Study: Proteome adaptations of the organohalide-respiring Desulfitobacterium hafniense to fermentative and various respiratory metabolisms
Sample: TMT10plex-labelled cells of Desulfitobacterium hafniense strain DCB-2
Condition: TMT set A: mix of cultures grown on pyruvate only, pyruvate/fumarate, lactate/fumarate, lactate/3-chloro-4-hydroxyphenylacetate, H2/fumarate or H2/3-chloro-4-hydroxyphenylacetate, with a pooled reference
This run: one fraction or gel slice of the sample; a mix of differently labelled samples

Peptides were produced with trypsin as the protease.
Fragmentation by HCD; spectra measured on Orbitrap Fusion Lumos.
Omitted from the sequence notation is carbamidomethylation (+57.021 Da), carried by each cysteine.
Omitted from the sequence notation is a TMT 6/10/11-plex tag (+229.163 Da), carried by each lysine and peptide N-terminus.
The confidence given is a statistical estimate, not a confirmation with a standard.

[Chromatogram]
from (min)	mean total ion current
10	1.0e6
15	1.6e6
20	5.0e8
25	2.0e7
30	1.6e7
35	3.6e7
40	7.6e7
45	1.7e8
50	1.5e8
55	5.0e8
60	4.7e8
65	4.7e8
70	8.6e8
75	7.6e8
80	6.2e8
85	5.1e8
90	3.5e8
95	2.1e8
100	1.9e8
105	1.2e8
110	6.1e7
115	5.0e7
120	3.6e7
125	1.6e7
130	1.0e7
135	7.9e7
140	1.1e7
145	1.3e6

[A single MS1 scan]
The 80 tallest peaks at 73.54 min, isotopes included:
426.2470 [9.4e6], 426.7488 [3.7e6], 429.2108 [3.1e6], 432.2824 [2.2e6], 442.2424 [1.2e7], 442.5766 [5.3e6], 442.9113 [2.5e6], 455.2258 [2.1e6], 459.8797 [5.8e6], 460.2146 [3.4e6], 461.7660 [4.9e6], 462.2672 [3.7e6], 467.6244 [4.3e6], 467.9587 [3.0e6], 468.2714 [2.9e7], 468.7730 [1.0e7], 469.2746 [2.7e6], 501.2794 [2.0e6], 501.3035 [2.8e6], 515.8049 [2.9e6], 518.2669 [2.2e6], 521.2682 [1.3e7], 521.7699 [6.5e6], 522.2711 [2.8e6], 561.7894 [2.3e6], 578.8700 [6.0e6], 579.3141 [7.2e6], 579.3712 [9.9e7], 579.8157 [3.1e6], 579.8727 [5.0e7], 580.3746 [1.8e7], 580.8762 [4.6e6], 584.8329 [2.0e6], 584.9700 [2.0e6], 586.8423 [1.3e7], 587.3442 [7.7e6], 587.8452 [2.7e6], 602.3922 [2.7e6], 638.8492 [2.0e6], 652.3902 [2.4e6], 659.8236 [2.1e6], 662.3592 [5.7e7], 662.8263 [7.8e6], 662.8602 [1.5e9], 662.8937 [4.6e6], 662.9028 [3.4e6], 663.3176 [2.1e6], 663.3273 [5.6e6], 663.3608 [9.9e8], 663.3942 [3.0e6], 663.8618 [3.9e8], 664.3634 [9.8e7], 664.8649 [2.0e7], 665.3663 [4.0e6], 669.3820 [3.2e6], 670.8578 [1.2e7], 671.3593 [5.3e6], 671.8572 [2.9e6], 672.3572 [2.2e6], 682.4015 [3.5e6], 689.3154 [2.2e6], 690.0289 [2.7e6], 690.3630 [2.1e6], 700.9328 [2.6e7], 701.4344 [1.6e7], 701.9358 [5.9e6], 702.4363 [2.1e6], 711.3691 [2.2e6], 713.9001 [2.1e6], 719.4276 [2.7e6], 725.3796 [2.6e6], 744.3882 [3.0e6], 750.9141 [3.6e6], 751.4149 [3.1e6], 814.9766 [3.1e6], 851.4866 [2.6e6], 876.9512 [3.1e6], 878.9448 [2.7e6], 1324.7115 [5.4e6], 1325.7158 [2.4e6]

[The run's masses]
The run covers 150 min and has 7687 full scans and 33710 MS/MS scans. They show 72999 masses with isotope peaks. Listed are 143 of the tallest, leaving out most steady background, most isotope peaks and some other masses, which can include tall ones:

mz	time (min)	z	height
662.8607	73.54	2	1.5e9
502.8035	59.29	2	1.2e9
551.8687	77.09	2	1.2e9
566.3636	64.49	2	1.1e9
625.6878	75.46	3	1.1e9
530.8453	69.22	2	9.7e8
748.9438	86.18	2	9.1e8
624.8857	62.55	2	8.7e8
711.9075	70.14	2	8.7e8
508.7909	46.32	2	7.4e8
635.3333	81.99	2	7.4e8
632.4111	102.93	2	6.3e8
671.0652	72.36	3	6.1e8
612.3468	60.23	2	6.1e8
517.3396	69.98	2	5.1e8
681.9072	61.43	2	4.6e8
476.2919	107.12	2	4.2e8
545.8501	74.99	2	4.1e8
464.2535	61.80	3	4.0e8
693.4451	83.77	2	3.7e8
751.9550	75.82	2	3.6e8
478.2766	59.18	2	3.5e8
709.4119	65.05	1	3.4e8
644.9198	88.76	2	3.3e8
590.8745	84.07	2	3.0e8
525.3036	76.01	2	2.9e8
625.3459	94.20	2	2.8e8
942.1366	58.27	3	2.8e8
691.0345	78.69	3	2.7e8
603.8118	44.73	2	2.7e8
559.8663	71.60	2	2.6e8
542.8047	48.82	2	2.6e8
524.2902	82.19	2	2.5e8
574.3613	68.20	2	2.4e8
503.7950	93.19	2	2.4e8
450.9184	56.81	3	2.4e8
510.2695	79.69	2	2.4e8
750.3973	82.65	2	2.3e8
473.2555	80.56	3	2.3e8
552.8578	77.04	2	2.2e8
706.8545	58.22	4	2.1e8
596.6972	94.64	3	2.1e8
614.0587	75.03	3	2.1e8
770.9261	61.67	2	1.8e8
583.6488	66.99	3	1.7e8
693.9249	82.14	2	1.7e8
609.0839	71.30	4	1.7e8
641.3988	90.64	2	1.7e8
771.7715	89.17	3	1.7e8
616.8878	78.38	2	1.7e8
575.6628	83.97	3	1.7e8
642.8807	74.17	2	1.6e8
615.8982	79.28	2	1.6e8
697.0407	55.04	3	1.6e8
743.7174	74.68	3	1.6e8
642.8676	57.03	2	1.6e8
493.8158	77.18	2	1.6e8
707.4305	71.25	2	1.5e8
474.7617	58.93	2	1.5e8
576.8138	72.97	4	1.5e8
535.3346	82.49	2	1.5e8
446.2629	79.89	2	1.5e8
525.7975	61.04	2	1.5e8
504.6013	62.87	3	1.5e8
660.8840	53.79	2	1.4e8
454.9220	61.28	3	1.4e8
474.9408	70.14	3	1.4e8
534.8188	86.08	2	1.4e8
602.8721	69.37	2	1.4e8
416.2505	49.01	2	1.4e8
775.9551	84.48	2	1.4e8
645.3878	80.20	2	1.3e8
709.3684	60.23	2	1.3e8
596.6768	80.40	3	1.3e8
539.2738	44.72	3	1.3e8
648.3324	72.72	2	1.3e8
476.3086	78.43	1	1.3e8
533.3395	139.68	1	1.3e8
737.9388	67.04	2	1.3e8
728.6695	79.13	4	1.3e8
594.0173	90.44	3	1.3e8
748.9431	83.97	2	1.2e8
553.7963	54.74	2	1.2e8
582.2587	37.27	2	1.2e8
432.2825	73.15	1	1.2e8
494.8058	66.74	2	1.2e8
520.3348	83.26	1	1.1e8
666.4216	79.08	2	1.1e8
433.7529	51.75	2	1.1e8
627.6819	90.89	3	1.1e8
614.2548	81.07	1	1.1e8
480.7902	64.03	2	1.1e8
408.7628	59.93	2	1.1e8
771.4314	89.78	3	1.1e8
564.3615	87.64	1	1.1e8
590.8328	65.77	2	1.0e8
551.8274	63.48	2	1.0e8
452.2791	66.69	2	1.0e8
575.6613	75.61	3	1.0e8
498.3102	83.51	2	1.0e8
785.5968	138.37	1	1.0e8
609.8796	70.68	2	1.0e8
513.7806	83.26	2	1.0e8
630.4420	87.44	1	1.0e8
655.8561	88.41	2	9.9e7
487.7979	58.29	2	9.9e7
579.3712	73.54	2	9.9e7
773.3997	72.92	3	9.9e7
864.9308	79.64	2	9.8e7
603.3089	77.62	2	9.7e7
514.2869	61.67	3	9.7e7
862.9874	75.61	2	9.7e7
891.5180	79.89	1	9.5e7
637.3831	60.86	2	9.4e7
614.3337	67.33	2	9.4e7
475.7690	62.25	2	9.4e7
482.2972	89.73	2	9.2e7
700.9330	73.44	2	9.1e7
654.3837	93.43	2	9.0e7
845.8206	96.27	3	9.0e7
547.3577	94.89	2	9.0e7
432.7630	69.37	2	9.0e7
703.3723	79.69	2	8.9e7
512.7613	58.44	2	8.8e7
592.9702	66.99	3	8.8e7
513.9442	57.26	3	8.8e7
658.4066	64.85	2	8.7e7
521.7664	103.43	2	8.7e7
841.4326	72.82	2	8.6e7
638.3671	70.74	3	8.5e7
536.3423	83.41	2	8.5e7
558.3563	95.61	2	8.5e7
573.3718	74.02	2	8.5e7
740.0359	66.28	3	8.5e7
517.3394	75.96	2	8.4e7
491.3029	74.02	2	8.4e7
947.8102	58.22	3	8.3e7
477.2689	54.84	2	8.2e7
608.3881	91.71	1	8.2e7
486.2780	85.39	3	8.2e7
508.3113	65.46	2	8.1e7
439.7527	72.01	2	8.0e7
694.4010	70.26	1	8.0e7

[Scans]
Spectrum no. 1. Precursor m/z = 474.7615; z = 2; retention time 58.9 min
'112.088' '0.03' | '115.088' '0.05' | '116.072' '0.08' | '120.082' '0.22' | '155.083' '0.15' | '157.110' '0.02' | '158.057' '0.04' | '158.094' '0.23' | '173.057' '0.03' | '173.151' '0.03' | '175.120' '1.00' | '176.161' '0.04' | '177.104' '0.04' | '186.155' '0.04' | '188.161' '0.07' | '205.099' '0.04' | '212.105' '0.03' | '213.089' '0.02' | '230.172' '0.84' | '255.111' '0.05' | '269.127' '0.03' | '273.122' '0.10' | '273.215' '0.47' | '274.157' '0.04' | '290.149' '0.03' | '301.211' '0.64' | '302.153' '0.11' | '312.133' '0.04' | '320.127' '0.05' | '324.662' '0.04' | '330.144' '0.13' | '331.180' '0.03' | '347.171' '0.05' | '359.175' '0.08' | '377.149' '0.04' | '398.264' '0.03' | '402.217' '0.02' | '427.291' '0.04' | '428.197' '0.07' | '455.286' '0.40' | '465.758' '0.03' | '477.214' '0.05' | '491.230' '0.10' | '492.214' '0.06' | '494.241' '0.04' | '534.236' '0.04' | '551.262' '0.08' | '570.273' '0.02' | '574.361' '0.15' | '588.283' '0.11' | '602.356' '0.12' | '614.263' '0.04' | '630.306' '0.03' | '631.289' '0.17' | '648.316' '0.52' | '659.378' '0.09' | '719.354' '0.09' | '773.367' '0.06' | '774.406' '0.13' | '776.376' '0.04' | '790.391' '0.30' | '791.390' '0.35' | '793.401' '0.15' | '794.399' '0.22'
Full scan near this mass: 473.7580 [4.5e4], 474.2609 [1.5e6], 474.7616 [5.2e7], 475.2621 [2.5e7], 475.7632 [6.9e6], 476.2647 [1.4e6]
Ions assigned: 175.120 = y1 +R, 290.149 = y2 +D, 347.171 = y3 +G, 494.241 = y4 +F, 551.262 = y5 +G, 648.316 = y6 +P, 324.662 = y6²⁺, 301.211 = b1 +A, 398.264 = b2 +P, 455.286 = b3 +G, 602.356 = b4 +F, 659.378 = b5 +G, 774.406 = b6 +D, 157.110 = y1-H2O, 158.094 = y1-NH3, 273.122 = y2-NH3, 330.144 = y3-NH3, 477.214 = y4-NH3, 534.236 = y5-NH3, 630.306 = y6-H2O, 631.289 = y6-NH3, 273.215 = a1, 427.291 = a3, 574.361 = a4, 465.758 = parent-H2O²⁺, 155.083 = int PG, 173.057 = int GD, 177.104 = int GF-CO, 205.099 = int GF, 302.153 = int PGF, 320.127 = int FGD, 359.175 = int PGFG, 377.149 = int GFGD, 112.088 = immonium R-NH3, 120.082 = immonium F, 230.172 = cleaved tag
Match: APGFGDR (99%)

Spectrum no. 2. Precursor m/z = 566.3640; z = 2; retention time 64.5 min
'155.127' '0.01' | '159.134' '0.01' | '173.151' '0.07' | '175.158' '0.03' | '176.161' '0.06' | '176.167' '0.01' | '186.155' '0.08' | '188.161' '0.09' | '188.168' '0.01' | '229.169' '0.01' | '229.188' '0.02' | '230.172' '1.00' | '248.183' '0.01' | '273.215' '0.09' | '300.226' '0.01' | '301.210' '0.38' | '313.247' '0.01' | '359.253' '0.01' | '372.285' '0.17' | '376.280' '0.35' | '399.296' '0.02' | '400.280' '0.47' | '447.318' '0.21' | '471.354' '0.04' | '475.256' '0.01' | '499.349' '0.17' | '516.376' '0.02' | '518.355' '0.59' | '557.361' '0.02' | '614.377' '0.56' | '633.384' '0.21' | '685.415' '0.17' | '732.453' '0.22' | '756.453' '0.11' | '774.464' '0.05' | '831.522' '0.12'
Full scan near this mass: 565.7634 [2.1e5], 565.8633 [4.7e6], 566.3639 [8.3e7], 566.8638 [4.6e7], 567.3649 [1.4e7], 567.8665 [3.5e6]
Ions assigned: 376.280 = y1 +K, 447.318 = y2 +A, 518.355 = y3 +A, 633.384 = y4 +D, 732.453 = y5 +V, 831.522 = y6 +V, 301.210 = b1 +A, 400.280 = b2 +V, 499.349 = b3 +V, 614.377 = b4 +D, 685.415 = b5 +A, 756.453 = b6 +A, 359.253 = y1-NH3, 273.215 = a1, 372.285 = a2, 471.354 = a3, 557.361 = parent-H2O²⁺, 230.172 = cleaved tag
Match: AVVDAAK (99%)

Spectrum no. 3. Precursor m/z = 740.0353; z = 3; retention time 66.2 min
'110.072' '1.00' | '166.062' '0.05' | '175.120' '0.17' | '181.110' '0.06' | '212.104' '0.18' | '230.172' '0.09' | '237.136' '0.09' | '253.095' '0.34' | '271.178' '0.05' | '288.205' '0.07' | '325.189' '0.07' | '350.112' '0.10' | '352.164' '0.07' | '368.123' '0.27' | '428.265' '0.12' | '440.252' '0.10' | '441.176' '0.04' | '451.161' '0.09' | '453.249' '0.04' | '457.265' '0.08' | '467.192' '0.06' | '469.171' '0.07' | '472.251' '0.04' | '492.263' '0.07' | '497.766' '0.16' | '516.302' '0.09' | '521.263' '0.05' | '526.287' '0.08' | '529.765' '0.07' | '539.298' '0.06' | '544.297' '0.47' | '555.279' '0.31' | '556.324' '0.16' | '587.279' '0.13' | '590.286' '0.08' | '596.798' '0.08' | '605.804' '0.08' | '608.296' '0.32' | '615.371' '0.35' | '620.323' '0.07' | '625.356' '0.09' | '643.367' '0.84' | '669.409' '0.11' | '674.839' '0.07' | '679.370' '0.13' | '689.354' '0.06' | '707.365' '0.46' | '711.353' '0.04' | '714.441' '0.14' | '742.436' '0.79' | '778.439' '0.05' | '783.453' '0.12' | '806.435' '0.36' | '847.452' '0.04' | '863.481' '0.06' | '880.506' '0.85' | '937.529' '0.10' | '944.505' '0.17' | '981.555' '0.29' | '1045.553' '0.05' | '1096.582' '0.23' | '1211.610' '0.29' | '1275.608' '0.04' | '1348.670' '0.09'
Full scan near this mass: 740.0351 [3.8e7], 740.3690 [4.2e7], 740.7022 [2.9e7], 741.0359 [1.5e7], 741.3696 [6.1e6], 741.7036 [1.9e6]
Ions assigned: 175.120 = y1 +R, 288.205 = y2 +I, 492.263 = y4 +GM[Oxidation], 620.323 = y5 +Q, 847.452 = y7 +NI, 944.505 = y8 +P, 1045.553 = y9 +T, 1275.608 = y11 +DD, 521.263 = b3 +M[Oxidation]GS, 608.296 = b4 +S, 707.365 = b5 +V, 806.435 = b6 +V, 472.251 = b7²⁺ +H, 529.765 = b8²⁺ +D, 587.279 = b9²⁺ +D, 271.178 = y2-NH3, 428.265 = y4-CH4SO, 556.324 = y5-CH4SO, 669.409 = y6-CH4SO, 783.453 = y7-CH4SO, 880.506 = y8-CH4SO, 981.555 = y9-CH4SO, 1096.582 = y10-CH4SO, 1211.610 = y11-CH4SO, 1348.670 = y12-CH4SO, 457.265 = b3-CH4SO, 544.297 = b4-CH4SO, 590.286 = b4-H2O, 643.367 = b5-CH4SO, 689.354 = b5-H2O, 742.436 = b6-CH4SO, 679.370 = a5, 778.439 = a6, 325.189 = int PNI, 352.164 = int VHD, 368.123 = int HDD, 453.249 = int PNIQ, 467.192 = int VHDD, 469.171 = int HDDT, 110.072 = immonium H, 230.172 = cleaved tag
Match: M[Oxidation]GSSVVHDDTPNIQGM[Oxidation]IR (99%)

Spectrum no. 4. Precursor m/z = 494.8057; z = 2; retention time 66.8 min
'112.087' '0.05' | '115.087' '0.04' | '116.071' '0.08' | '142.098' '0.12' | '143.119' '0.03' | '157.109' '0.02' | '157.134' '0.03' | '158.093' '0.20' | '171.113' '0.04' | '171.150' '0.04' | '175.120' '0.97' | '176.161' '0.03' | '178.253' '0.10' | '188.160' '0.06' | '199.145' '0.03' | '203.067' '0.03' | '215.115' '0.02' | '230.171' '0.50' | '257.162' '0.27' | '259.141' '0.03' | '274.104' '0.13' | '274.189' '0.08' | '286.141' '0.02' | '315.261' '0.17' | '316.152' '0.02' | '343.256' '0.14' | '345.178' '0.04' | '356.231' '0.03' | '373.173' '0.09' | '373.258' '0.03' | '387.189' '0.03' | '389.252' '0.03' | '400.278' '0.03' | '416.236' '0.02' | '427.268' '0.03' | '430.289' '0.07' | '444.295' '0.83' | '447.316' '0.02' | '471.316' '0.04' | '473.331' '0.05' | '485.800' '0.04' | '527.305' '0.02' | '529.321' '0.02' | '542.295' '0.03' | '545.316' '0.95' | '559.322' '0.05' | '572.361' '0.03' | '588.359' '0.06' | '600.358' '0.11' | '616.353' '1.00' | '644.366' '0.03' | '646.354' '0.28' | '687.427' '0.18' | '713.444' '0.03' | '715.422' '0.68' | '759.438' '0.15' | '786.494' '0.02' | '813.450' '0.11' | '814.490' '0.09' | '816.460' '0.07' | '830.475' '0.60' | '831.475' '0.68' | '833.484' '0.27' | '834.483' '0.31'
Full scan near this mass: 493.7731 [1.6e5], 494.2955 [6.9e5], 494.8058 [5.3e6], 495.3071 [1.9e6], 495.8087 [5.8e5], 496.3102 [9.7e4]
Ions assigned: 175.120 = y1 +R, 274.189 = y2 +V, 373.258 = y3 +V, 444.295 = y4 +A, 559.322 = y5 +D, 646.354 = y6 +S, 343.256 = b1 +I, 430.289 = b2 +S, 545.316 = b3 +D, 616.353 = b4 +A, 715.422 = b5 +V, 814.490 = b6 +V, 157.109 = y1-H2O, 158.093 = y1-NH3, 257.162 = y2-NH3, 356.231 = y3-NH3, 427.268 = y4-NH3, 542.295 = y5-NH3, 527.305 = b3-H2O, 315.261 = a1, 588.359 = a4, 687.427 = a5, 786.494 = a6, 485.800 = parent-H2O²⁺, 143.119 = int AV-CO, 171.113 = int AV, 171.150 = int VV-CO, 199.145 = int VV, 203.067 = int SD, 274.104 = int SDA, 286.141 = int DAV, 373.173 = int SDAV, 112.087 = immonium R-NH3, 230.171 = cleaved tag
Match: ISDAVVR (99%)

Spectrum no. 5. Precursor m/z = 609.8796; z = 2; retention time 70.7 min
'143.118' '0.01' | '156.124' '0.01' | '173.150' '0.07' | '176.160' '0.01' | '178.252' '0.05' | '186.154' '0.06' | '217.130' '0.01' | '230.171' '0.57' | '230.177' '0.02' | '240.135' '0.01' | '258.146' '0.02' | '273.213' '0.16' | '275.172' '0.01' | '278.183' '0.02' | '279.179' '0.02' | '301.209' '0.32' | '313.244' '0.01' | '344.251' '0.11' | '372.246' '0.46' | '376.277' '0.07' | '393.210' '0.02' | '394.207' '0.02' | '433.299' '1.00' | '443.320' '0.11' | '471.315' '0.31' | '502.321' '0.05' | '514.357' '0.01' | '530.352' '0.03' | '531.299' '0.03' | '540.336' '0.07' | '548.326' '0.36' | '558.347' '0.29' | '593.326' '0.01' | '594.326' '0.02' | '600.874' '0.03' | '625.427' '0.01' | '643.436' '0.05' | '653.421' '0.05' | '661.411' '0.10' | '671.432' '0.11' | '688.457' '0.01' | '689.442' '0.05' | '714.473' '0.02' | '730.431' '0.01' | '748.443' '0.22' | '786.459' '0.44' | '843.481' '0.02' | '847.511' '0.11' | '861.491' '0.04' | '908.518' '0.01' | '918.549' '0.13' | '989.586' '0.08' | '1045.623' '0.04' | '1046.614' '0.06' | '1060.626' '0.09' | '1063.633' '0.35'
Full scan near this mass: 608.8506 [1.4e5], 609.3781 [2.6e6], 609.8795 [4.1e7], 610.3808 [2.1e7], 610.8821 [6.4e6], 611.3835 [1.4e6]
Ions assigned: 376.277 = y1 +K, 433.299 = y2 +G, 548.326 = y3 +N[Deamidated], 661.411 = y4 +L, 748.443 = y5 +S, 847.511 = y6 +V, 918.549 = y7 +A, 301.209 = b1 +A, 372.246 = b2 +A, 471.315 = b3 +V, 558.347 = b4 +S, 671.432 = b5 +L, 786.459 = b6 +N[Deamidated], 843.481 = b7 +G, 531.299 = y3-NH3, 730.431 = y5-H2O, 540.336 = b4-H2O, 653.421 = b5-H2O, 273.213 = a1, 344.251 = a2, 443.320 = a3, 530.352 = a4, 643.436 = a5, 600.874 = parent-H2O²⁺, 240.135 = int AVS-H2O, 258.146 = int AVS, 230.171 = cleaved tag
Match: AAVSLN[Deamidated]GK (99%)

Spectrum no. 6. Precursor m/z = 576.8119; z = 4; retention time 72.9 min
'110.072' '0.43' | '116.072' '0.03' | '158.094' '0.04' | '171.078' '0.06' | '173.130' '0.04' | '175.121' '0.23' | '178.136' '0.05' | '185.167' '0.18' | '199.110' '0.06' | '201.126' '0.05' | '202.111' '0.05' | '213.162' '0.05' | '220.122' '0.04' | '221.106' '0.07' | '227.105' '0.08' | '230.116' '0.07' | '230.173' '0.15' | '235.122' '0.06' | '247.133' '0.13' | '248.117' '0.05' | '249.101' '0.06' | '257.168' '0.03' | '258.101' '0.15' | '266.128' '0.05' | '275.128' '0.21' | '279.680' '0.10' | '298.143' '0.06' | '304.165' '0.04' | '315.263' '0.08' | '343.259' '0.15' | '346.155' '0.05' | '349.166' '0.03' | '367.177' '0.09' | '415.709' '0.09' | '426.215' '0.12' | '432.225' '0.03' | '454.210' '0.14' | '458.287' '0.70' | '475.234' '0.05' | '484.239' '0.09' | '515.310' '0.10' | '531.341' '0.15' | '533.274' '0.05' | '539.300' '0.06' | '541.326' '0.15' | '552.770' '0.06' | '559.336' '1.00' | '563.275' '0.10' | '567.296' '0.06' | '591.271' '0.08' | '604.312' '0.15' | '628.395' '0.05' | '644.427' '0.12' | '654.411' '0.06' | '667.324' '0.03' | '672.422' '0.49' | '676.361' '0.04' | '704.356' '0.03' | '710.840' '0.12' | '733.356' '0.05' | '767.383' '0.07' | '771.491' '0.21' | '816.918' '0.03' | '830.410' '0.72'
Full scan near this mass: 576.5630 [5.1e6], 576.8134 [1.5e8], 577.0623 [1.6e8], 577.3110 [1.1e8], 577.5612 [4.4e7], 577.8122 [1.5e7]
Ions assigned: 175.121 = y1 +R, 304.165 = y2 +E, 432.225 = y3 +Q, 533.274 = y4 +T, 604.312 = y5 +A, 733.356 = y6 +E, 830.410 = y7 +P, 415.709 = y7²⁺, 484.239 = y8²⁺ +H, 552.770 = y9²⁺ +H, 667.324 = y11²⁺ +TQ, 710.840 = y12²⁺ +S, 767.383 = y13²⁺ +I, 816.918 = y14²⁺ +V, 343.259 = b1 +I, 458.287 = b2 +D, 559.336 = b3 +T, 672.422 = b4 +I, 771.491 = b5 +V, 158.094 = y1-NH3, 475.234 = y8-H2O²⁺, 541.326 = b3-H2O, 654.411 = b4-H2O, 315.263 = a1, 531.341 = a3, 644.427 = a4, 173.130 = int IS-CO, 185.167 = int IV-CO, 199.110 = int PE-CO, 201.126 = int IS, 213.162 = int IV, 227.105 = int PE, 230.116 = int TQ, 235.122 = int HP, 247.133 = int HH-CO, 266.128 = int QH, 275.128 = int HH, 298.143 = int PEA, 349.166 = int TQH-H2O, 367.177 = int TQH, 454.210 = int STQH, 110.072 = immonium H, 230.173 = cleaved tag
Match: IDTIVISTQHHPEATQER (99%)

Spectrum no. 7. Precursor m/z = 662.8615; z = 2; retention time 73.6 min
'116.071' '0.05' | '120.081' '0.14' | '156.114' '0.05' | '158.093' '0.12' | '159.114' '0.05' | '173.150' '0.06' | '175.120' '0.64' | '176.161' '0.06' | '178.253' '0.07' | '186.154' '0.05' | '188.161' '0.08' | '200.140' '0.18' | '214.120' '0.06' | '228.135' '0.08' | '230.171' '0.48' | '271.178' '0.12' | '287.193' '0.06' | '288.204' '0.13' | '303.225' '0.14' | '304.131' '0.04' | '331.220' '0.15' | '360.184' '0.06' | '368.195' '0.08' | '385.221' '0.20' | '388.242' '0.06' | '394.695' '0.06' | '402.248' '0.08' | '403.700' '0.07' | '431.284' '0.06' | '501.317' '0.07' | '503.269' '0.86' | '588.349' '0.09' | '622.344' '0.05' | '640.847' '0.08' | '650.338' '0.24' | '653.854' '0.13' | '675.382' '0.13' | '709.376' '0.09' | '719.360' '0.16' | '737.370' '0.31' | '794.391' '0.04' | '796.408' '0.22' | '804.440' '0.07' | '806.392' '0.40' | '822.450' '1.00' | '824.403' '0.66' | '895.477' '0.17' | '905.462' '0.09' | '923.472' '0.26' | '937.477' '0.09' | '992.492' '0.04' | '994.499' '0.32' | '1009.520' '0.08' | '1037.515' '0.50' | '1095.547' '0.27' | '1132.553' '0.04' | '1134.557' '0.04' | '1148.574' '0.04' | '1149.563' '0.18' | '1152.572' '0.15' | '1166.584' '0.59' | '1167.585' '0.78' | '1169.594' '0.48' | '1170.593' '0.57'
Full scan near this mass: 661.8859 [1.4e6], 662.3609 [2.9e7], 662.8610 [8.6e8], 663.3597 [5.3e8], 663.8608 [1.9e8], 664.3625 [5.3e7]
Ions assigned: 175.120 = y1 +R, 288.204 = y2 +I, 402.248 = y3 +N, 501.317 = y4 +V, 588.349 = y5 +S, 675.382 = y6 +S, 822.450 = y7 +F, 937.477 = y8 +D, 994.499 = y9 +G, 331.220 = b1 +T, 388.242 = b2 +G, 503.269 = b3 +D, 650.338 = b4 +F, 737.370 = b5 +S, 824.403 = b6 +S, 923.472 = b7 +V, 1037.515 = b8 +N, 158.093 = y1-NH3, 271.178 = y2-NH3, 385.221 = y3-NH3, 804.440 = y7-H2O, 719.360 = b5-H2O, 806.392 = b6-H2O, 905.462 = b7-H2O, 303.225 = a1, 622.344 = a4, 709.376 = a5, 796.408 = a6, 895.477 = a7, 1009.520 = a8, 653.854 = parent-H2O²⁺, 200.140 = int NI-CO, 214.120 = int VN, 228.135 = int NI, 120.081 = immonium F, 230.171 = cleaved tag
Match: TGDFSSVNIR (99%)

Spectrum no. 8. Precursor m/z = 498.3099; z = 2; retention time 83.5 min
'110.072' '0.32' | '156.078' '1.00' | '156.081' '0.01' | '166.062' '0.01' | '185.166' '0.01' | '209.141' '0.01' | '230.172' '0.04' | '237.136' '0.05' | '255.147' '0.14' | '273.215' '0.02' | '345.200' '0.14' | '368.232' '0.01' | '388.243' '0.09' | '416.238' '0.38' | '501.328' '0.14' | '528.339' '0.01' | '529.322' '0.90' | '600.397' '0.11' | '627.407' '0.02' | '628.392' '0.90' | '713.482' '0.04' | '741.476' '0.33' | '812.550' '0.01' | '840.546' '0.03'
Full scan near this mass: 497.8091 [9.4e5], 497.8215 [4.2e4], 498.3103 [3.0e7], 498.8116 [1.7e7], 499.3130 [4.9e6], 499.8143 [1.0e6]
Ions assigned: 156.078 = y1 +H, 255.147 = y2 +V, 368.232 = y3 +L, 345.200 = b1 +D, 416.238 = b2 +A, 529.322 = b3 +L, 628.392 = b4 +V, 741.476 = b5 +L, 840.546 = b6 +V, 237.136 = y2-H2O, 388.243 = a2, 501.328 = a3, 600.397 = a4, 713.482 = a5, 812.550 = a6, 110.072 = immonium H, 230.172 = cleaved tag
Match: DALVLVH (99%)

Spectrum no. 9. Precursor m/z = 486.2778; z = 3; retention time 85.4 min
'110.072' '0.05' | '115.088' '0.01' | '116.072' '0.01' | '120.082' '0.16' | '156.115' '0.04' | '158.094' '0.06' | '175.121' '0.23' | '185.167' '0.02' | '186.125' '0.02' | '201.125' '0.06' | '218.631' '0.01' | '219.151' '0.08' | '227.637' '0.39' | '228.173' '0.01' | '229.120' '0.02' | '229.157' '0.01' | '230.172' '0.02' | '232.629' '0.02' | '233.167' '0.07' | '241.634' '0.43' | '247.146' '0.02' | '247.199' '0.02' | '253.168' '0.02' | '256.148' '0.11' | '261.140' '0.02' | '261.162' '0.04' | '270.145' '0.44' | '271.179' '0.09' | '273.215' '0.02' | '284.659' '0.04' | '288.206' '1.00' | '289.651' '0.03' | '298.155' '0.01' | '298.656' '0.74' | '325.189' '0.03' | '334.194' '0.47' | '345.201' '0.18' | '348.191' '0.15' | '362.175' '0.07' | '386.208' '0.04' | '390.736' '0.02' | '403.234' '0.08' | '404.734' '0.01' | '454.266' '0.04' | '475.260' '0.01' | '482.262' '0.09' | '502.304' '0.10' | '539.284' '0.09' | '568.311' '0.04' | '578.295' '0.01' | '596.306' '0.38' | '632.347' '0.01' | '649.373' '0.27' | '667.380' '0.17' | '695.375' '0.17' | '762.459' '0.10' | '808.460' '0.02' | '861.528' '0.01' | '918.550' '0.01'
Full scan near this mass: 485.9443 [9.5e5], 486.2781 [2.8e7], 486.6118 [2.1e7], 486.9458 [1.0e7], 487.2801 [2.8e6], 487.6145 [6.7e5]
Ions assigned: 175.121 = y1 +R, 288.206 = y2 +L, 403.234 = y3 +D, 502.304 = y4 +V, 649.373 = y5 +F, 325.189 = y5²⁺, 762.459 = y6 +I, 861.528 = y7 +V, 918.550 = y8 +G, 345.201 = b1 +D, 482.262 = b2 +H, 241.634 = b2²⁺, 539.284 = b3 +G, 270.145 = b3²⁺, 596.306 = b4 +G, 298.656 = b4²⁺, 695.375 = b5 +V, 348.191 = b5²⁺, 808.460 = b6 +I, 404.734 = b6²⁺, 158.094 = y1-NH3, 271.179 = y2-NH3, 386.208 = y3-NH3, 632.347 = y5-NH3, 232.629 = b2-H2O²⁺, 261.140 = b3-H2O²⁺, 578.295 = b4-H2O, 289.651 = b4-H2O²⁺, 454.266 = a2, 568.311 = a4, 667.380 = a5, 201.125 = int DL-CO, 219.151 = int FV-CO, 229.120 = int DL, 233.167 = int IF-CO, 247.146 = int FV, 261.162 = int IF, 362.175 = int FVD, 475.260 = int IFVD, 110.072 = immonium H, 120.082 = immonium F, 230.172 = cleaved tag
Match: DHGGVIFVDLR (99%)

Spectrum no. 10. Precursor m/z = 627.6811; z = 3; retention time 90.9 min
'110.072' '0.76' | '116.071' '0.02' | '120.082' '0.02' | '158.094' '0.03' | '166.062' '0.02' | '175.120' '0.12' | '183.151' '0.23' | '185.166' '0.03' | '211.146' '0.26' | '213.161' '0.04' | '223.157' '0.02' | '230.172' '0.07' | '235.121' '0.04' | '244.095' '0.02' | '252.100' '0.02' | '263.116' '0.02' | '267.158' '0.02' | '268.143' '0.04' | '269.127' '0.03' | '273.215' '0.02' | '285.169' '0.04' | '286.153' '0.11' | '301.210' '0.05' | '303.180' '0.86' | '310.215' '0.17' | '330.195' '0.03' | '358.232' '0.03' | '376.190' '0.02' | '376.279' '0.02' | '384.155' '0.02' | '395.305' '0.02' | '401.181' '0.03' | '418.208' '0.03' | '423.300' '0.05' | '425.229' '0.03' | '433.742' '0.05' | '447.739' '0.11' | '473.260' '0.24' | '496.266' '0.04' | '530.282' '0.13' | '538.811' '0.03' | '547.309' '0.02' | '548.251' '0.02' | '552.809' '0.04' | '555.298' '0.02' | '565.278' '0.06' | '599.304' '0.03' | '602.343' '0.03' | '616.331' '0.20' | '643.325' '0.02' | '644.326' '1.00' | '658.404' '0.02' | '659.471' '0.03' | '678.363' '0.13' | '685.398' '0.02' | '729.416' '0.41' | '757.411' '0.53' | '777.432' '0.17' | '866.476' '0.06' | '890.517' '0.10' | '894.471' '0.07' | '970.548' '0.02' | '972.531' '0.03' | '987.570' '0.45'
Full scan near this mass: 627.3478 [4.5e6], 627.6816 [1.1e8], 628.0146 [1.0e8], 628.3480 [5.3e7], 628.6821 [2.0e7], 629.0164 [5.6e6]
Ions assigned: 175.120 = y1 +R, 303.180 = y2 +Q, 418.208 = y3 +D, 565.278 = y4 +F, 678.363 = y5 +L, 777.432 = y6 +V, 890.517 = y7 +L, 987.570 = y8 +P, 301.210 = b1 +A, 358.232 = b2 +G, 473.260 = b3 +D, 530.282 = b4 +G, 644.326 = b5 +N, 757.411 = b6 +L, 894.471 = b7 +H, 447.739 = b7²⁺, 496.266 = b8²⁺ +P, 552.809 = b9²⁺ +L, 602.343 = b10²⁺ +V, 158.094 = y1-NH3, 285.169 = y2-H2O, 286.153 = y2-NH3, 401.181 = y3-NH3, 548.251 = y4-NH3, 970.548 = y8-NH3, 273.215 = a1, 616.331 = a5, 729.416 = a6, 866.476 = a7, 183.151 = int PL-CO, 185.166 = int LV-CO, 211.146 = int PL, 213.161 = int LV, 235.121 = int HP, 244.095 = int DQ, 310.215 = int PLV, 376.190 = int LFD, 423.300 = int PLVL, 685.398 = int PLVLFD, 110.072 = immonium H, 120.082 = immonium F, 230.172 = cleaved tag
Match: AGDGNLHPLVLFDQR (99%)

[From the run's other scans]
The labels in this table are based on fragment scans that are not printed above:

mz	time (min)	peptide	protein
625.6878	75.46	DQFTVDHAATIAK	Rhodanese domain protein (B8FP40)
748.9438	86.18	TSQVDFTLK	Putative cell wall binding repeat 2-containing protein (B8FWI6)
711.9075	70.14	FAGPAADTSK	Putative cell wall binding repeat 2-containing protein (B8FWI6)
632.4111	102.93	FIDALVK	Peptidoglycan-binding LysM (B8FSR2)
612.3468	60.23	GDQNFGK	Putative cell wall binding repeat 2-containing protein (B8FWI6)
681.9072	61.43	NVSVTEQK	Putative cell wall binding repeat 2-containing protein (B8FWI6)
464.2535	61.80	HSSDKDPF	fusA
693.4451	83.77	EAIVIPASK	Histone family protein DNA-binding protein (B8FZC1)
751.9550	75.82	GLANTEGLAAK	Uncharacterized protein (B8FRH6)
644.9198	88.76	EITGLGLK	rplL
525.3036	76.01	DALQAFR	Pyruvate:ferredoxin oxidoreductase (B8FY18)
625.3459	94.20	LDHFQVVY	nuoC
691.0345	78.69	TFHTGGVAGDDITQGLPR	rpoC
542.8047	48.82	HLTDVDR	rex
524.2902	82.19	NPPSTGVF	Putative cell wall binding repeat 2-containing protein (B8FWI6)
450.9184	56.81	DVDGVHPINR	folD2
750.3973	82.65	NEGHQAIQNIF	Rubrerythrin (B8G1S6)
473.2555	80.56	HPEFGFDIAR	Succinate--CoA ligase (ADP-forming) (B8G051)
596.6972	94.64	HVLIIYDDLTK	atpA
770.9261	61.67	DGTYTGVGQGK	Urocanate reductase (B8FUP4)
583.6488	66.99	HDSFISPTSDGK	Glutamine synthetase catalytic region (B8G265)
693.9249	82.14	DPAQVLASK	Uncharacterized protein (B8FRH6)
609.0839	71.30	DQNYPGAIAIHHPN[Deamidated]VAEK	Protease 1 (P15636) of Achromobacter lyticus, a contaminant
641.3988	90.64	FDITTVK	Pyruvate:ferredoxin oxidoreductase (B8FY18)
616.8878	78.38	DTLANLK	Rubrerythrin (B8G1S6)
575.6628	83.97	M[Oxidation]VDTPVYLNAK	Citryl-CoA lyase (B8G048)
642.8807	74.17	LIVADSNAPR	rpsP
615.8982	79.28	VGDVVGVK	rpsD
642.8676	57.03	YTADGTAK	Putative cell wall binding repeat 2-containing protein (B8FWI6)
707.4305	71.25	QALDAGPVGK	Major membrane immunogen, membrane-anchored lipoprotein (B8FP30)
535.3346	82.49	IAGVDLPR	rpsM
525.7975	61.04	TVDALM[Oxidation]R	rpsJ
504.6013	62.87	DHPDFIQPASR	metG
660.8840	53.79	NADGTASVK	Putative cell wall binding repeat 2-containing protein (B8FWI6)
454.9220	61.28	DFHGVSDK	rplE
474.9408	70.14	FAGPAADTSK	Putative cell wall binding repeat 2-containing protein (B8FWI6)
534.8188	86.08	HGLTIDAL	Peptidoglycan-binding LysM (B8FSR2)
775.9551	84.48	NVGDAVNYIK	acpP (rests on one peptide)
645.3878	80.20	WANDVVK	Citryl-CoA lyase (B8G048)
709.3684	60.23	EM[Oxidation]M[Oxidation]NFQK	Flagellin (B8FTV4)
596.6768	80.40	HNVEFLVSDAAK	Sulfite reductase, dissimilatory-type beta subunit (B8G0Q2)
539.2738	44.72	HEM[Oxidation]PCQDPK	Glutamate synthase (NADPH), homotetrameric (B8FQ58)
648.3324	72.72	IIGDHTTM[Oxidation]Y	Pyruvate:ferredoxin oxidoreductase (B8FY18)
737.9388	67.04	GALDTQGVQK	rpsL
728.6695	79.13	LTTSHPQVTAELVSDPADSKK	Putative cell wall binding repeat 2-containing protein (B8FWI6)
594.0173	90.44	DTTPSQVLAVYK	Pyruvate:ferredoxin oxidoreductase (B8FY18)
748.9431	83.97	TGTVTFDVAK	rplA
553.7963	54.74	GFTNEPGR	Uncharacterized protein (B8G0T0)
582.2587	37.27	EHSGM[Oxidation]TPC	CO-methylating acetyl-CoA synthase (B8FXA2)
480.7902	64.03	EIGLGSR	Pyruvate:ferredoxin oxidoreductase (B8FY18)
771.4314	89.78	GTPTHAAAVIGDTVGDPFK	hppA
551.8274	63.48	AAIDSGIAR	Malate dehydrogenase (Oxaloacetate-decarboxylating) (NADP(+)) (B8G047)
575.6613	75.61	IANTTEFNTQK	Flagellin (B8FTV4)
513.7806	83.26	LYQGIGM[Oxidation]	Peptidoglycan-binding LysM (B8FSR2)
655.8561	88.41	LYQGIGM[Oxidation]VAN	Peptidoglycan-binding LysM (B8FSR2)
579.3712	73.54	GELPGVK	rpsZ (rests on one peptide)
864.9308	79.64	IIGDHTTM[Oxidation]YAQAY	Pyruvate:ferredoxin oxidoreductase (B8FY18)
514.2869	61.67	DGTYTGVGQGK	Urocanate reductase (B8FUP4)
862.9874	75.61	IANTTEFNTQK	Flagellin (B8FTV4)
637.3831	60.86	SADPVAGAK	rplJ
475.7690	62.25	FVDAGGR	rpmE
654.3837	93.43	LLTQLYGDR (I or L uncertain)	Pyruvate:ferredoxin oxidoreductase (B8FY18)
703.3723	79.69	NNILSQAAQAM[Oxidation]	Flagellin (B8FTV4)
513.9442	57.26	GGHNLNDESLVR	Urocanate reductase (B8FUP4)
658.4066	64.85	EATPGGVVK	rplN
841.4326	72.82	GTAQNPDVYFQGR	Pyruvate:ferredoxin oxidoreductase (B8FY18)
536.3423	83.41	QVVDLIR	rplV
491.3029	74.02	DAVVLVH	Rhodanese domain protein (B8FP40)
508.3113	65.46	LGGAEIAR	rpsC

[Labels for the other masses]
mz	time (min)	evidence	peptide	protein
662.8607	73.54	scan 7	TGDFSSVNIR	Putative cell wall binding repeat 2-containing protein (B8FWI6)
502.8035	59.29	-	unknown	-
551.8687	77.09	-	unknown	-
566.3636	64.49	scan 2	AVVDAAK	Uncharacterized protein (B8FRH6)
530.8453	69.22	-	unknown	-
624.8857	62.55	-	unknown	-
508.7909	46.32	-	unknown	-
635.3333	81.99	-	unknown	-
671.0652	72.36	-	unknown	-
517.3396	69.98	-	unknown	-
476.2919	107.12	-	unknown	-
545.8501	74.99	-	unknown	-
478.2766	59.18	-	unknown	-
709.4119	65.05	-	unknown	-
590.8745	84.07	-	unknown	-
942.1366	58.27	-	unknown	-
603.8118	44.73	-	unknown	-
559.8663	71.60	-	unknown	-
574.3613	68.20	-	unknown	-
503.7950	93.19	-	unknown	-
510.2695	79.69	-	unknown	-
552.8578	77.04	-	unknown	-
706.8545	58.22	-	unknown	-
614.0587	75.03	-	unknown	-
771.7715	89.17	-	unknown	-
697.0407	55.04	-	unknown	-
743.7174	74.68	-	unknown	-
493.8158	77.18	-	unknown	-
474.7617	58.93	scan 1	APGFGDR	groEL
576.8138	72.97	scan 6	IDTIVISTQHHPEATQER	metK
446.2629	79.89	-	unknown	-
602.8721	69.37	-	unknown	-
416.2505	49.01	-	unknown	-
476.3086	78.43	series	likely a PEG-type polymer or detergent, in a series with steps of C2H4O	-
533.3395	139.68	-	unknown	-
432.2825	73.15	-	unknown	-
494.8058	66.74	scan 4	ISDAVVR	rpsF
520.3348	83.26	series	likely a PEG-type polymer or detergent, in a series with steps of C2H4O	-
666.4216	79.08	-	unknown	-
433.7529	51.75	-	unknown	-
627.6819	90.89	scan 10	AGDGNLHPLVLFDQR	D-lactate dehydrogenase (Cytochrome) (B8FVI5)
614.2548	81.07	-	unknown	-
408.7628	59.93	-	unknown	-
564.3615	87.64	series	likely a PEG-type polymer or detergent, in a series with steps of C2H4O	-
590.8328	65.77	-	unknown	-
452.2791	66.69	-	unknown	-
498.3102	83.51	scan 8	DALVLVH	Rhodanese domain protein (B8FP40)
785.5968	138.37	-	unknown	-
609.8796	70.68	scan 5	AAVSLN[Deamidated]GK	Citryl-CoA lyase (B8G048)
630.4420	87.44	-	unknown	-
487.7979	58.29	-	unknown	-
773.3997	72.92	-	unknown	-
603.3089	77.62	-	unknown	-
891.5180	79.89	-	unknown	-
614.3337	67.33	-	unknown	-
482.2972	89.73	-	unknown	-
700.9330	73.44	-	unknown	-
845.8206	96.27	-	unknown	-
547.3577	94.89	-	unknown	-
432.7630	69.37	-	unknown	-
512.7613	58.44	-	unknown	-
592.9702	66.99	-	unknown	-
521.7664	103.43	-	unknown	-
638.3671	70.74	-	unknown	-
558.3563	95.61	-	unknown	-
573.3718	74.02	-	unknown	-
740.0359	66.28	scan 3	M[Oxidation]GSSVVHDDTPNIQGM[Oxidation]IR	rpmD
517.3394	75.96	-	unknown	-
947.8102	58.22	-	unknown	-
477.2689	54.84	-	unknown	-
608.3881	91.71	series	likely a PEG-type polymer or detergent, in a series with steps of C2H4O	-
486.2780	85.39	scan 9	DHGGVIFVDLR	aspS
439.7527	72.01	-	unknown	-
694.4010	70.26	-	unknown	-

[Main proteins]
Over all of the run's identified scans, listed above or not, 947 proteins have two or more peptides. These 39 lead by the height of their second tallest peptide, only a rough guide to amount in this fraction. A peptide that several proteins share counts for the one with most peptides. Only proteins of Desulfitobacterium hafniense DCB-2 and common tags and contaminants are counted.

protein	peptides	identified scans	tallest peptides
Putative cell wall binding repeat 2-containing protein (Dhaf_4483, B8FWI6)	77	111	1.5e9 9.1e8 6.1e8
Uncharacterized protein (Dhaf_3720, B8FRH6)	31	52	1.1e9 3.6e8 1.7e8
Pyruvate:ferredoxin oxidoreductase (Dhaf_0054, B8FY18)	63	102	2.9e8 1.7e8 1.3e8
Rubrerythrin (Dhaf_0382, B8G1S6)	12	18	2.3e8 1.7e8 8.0e7
Peptidoglycan-binding LysM (Dhaf_2242, B8FSR2)	30	44	6.3e8 1.4e8 1.0e8
Citryl-CoA lyase (Dhaf_3086, B8G048)	15	31	1.7e8 1.3e8 1.0e8
Flagellin (Dhaf_4189, B8FTV4)	26	32	1.3e8 1.0e8 8.9e7
Rhodanese domain protein (Dhaf_1513, B8FP40)	10	20	1.1e9 1.0e8 8.4e7
Urocanate reductase (Dhaf_4309, B8FUP4)	23	34	1.8e8 8.8e7 4.9e7
Large ribosomal subunit protein uL10 (rplJ, B8G1V2)	11	16	9.4e7 7.9e7 7.4e7
Small ribosomal subunit protein uS13 (rpsM, B8G1Z1)	4	7	1.5e8 6.9e7 6.0e7
Small ribosomal subunit protein uS4 (rpsD, B8G1Z3)	10	13	1.6e8 6.7e7 3.2e7
Histone family protein DNA-binding protein (Dhaf_0135, B8FZC1)	7	11	3.7e8 6.1e7 2.0e6
Large ribosomal subunit protein uL18 (rplR, B8G1Y2)	4	5	6.2e7 6.1e7 2.9e7
Hydrogen:quinone oxidoreductase (Dhaf_2742, B8FWF6)	23	38	6.5e7 6.0e7 5.7e7
Elongation factor Tu (tuf, B8G1W4)	24	33	7.1e7 5.9e7 2.3e7
Large ribosomal subunit protein uL29 (rpmC, B8G1X4)	2	5	6.2e7 5.3e7
CO-methylating acetyl-CoA synthase (Dhaf_2797, B8FXA2)	18	25	1.2e8 5.2e7 2.2e7
Large ribosomal subunit protein uL6 (rplF, B8G1Y1)	7	11	6.9e7 5.2e7 1.1e7
Large ribosomal subunit protein uL15 (rplO, B8G1Y5)	7	9	6.8e7 5.1e7 7.4e6
Redox-sensing transcriptional repressor Rex (rex, B8FVF9)	6	6	2.6e8 5.1e7 1.3e7
Electron transfer flavoprotein small subunit (Dhaf_2776, B8FX81)	6	7	6.0e7 5.0e7 2.3e7
Large ribosomal subunit protein bL17 (rplQ, B8G1Z5)	6	7	6.1e7 4.9e7 4.2e7
Chaperonin GroEL (groEL, B8FNT7)	15	17	1.5e8 4.8e7 4.8e7
Small ribosomal subunit protein bS16 (rpsP, B8FRL6)	4	15	1.6e8 4.7e7 9.9e5
Elongation factor G (fusA, B8G1W3)	19	28	4.0e8 4.6e7 4.3e7
Nucleoside diphosphate kinase (ndk, B8FZD1)	4	8	4.6e7 4.5e7 1.5e7
Large ribosomal subunit protein uL1 (rplA, B8G1V1)	5	7	1.2e8 4.5e7 2.4e7
Glutamate synthase (NADPH), homotetrameric (Dhaf_3501, B8FQ58)	12	21	1.3e8 4.4e7 1.1e7
Large ribosomal subunit protein uL30 (rpmD, B8G1Y4)	5	9	8.5e7 4.3e7 2.3e6
Large ribosomal subunit protein uL22 (rplV, B8G1X1)	3	5	8.5e7 4.0e7 1.2e6
Glutamine synthetase catalytic region (Dhaf_1327, B8G265)	17	25	1.7e8 3.9e7 7.0e6
Elongation factor Ts (tsf, B8FRG4)	6	10	4.6e7 3.7e7 2.4e7
Major membrane immunogen, membrane-anchored lipoprotein (Dhaf_1503, B8FP30)	12	28	1.5e8 3.6e7 3.0e7
Extracellular solute-binding protein family 5 (Dhaf_3016, B8FZX8)	16	27	6.6e7 3.5e7 3.4e7
Small ribosomal subunit protein uS9 (rpsI, B8FW05)	10	11	3.8e7 3.5e7 2.5e7
4Fe-4S ferredoxin-type domain-containing protein (Dhaf_3083, B8G045)	19	26	4.2e7 3.4e7 3.3e7
Large ribosomal subunit protein uL5 (rplE, B8G1X8)	6	13	1.4e8 3.4e7 2.5e7
Putative K(+)-stimulated pyrophosphate-energized sodium pump (hppA, B8FXV7)	13	22	1.1e8 3.3e7 1.7e7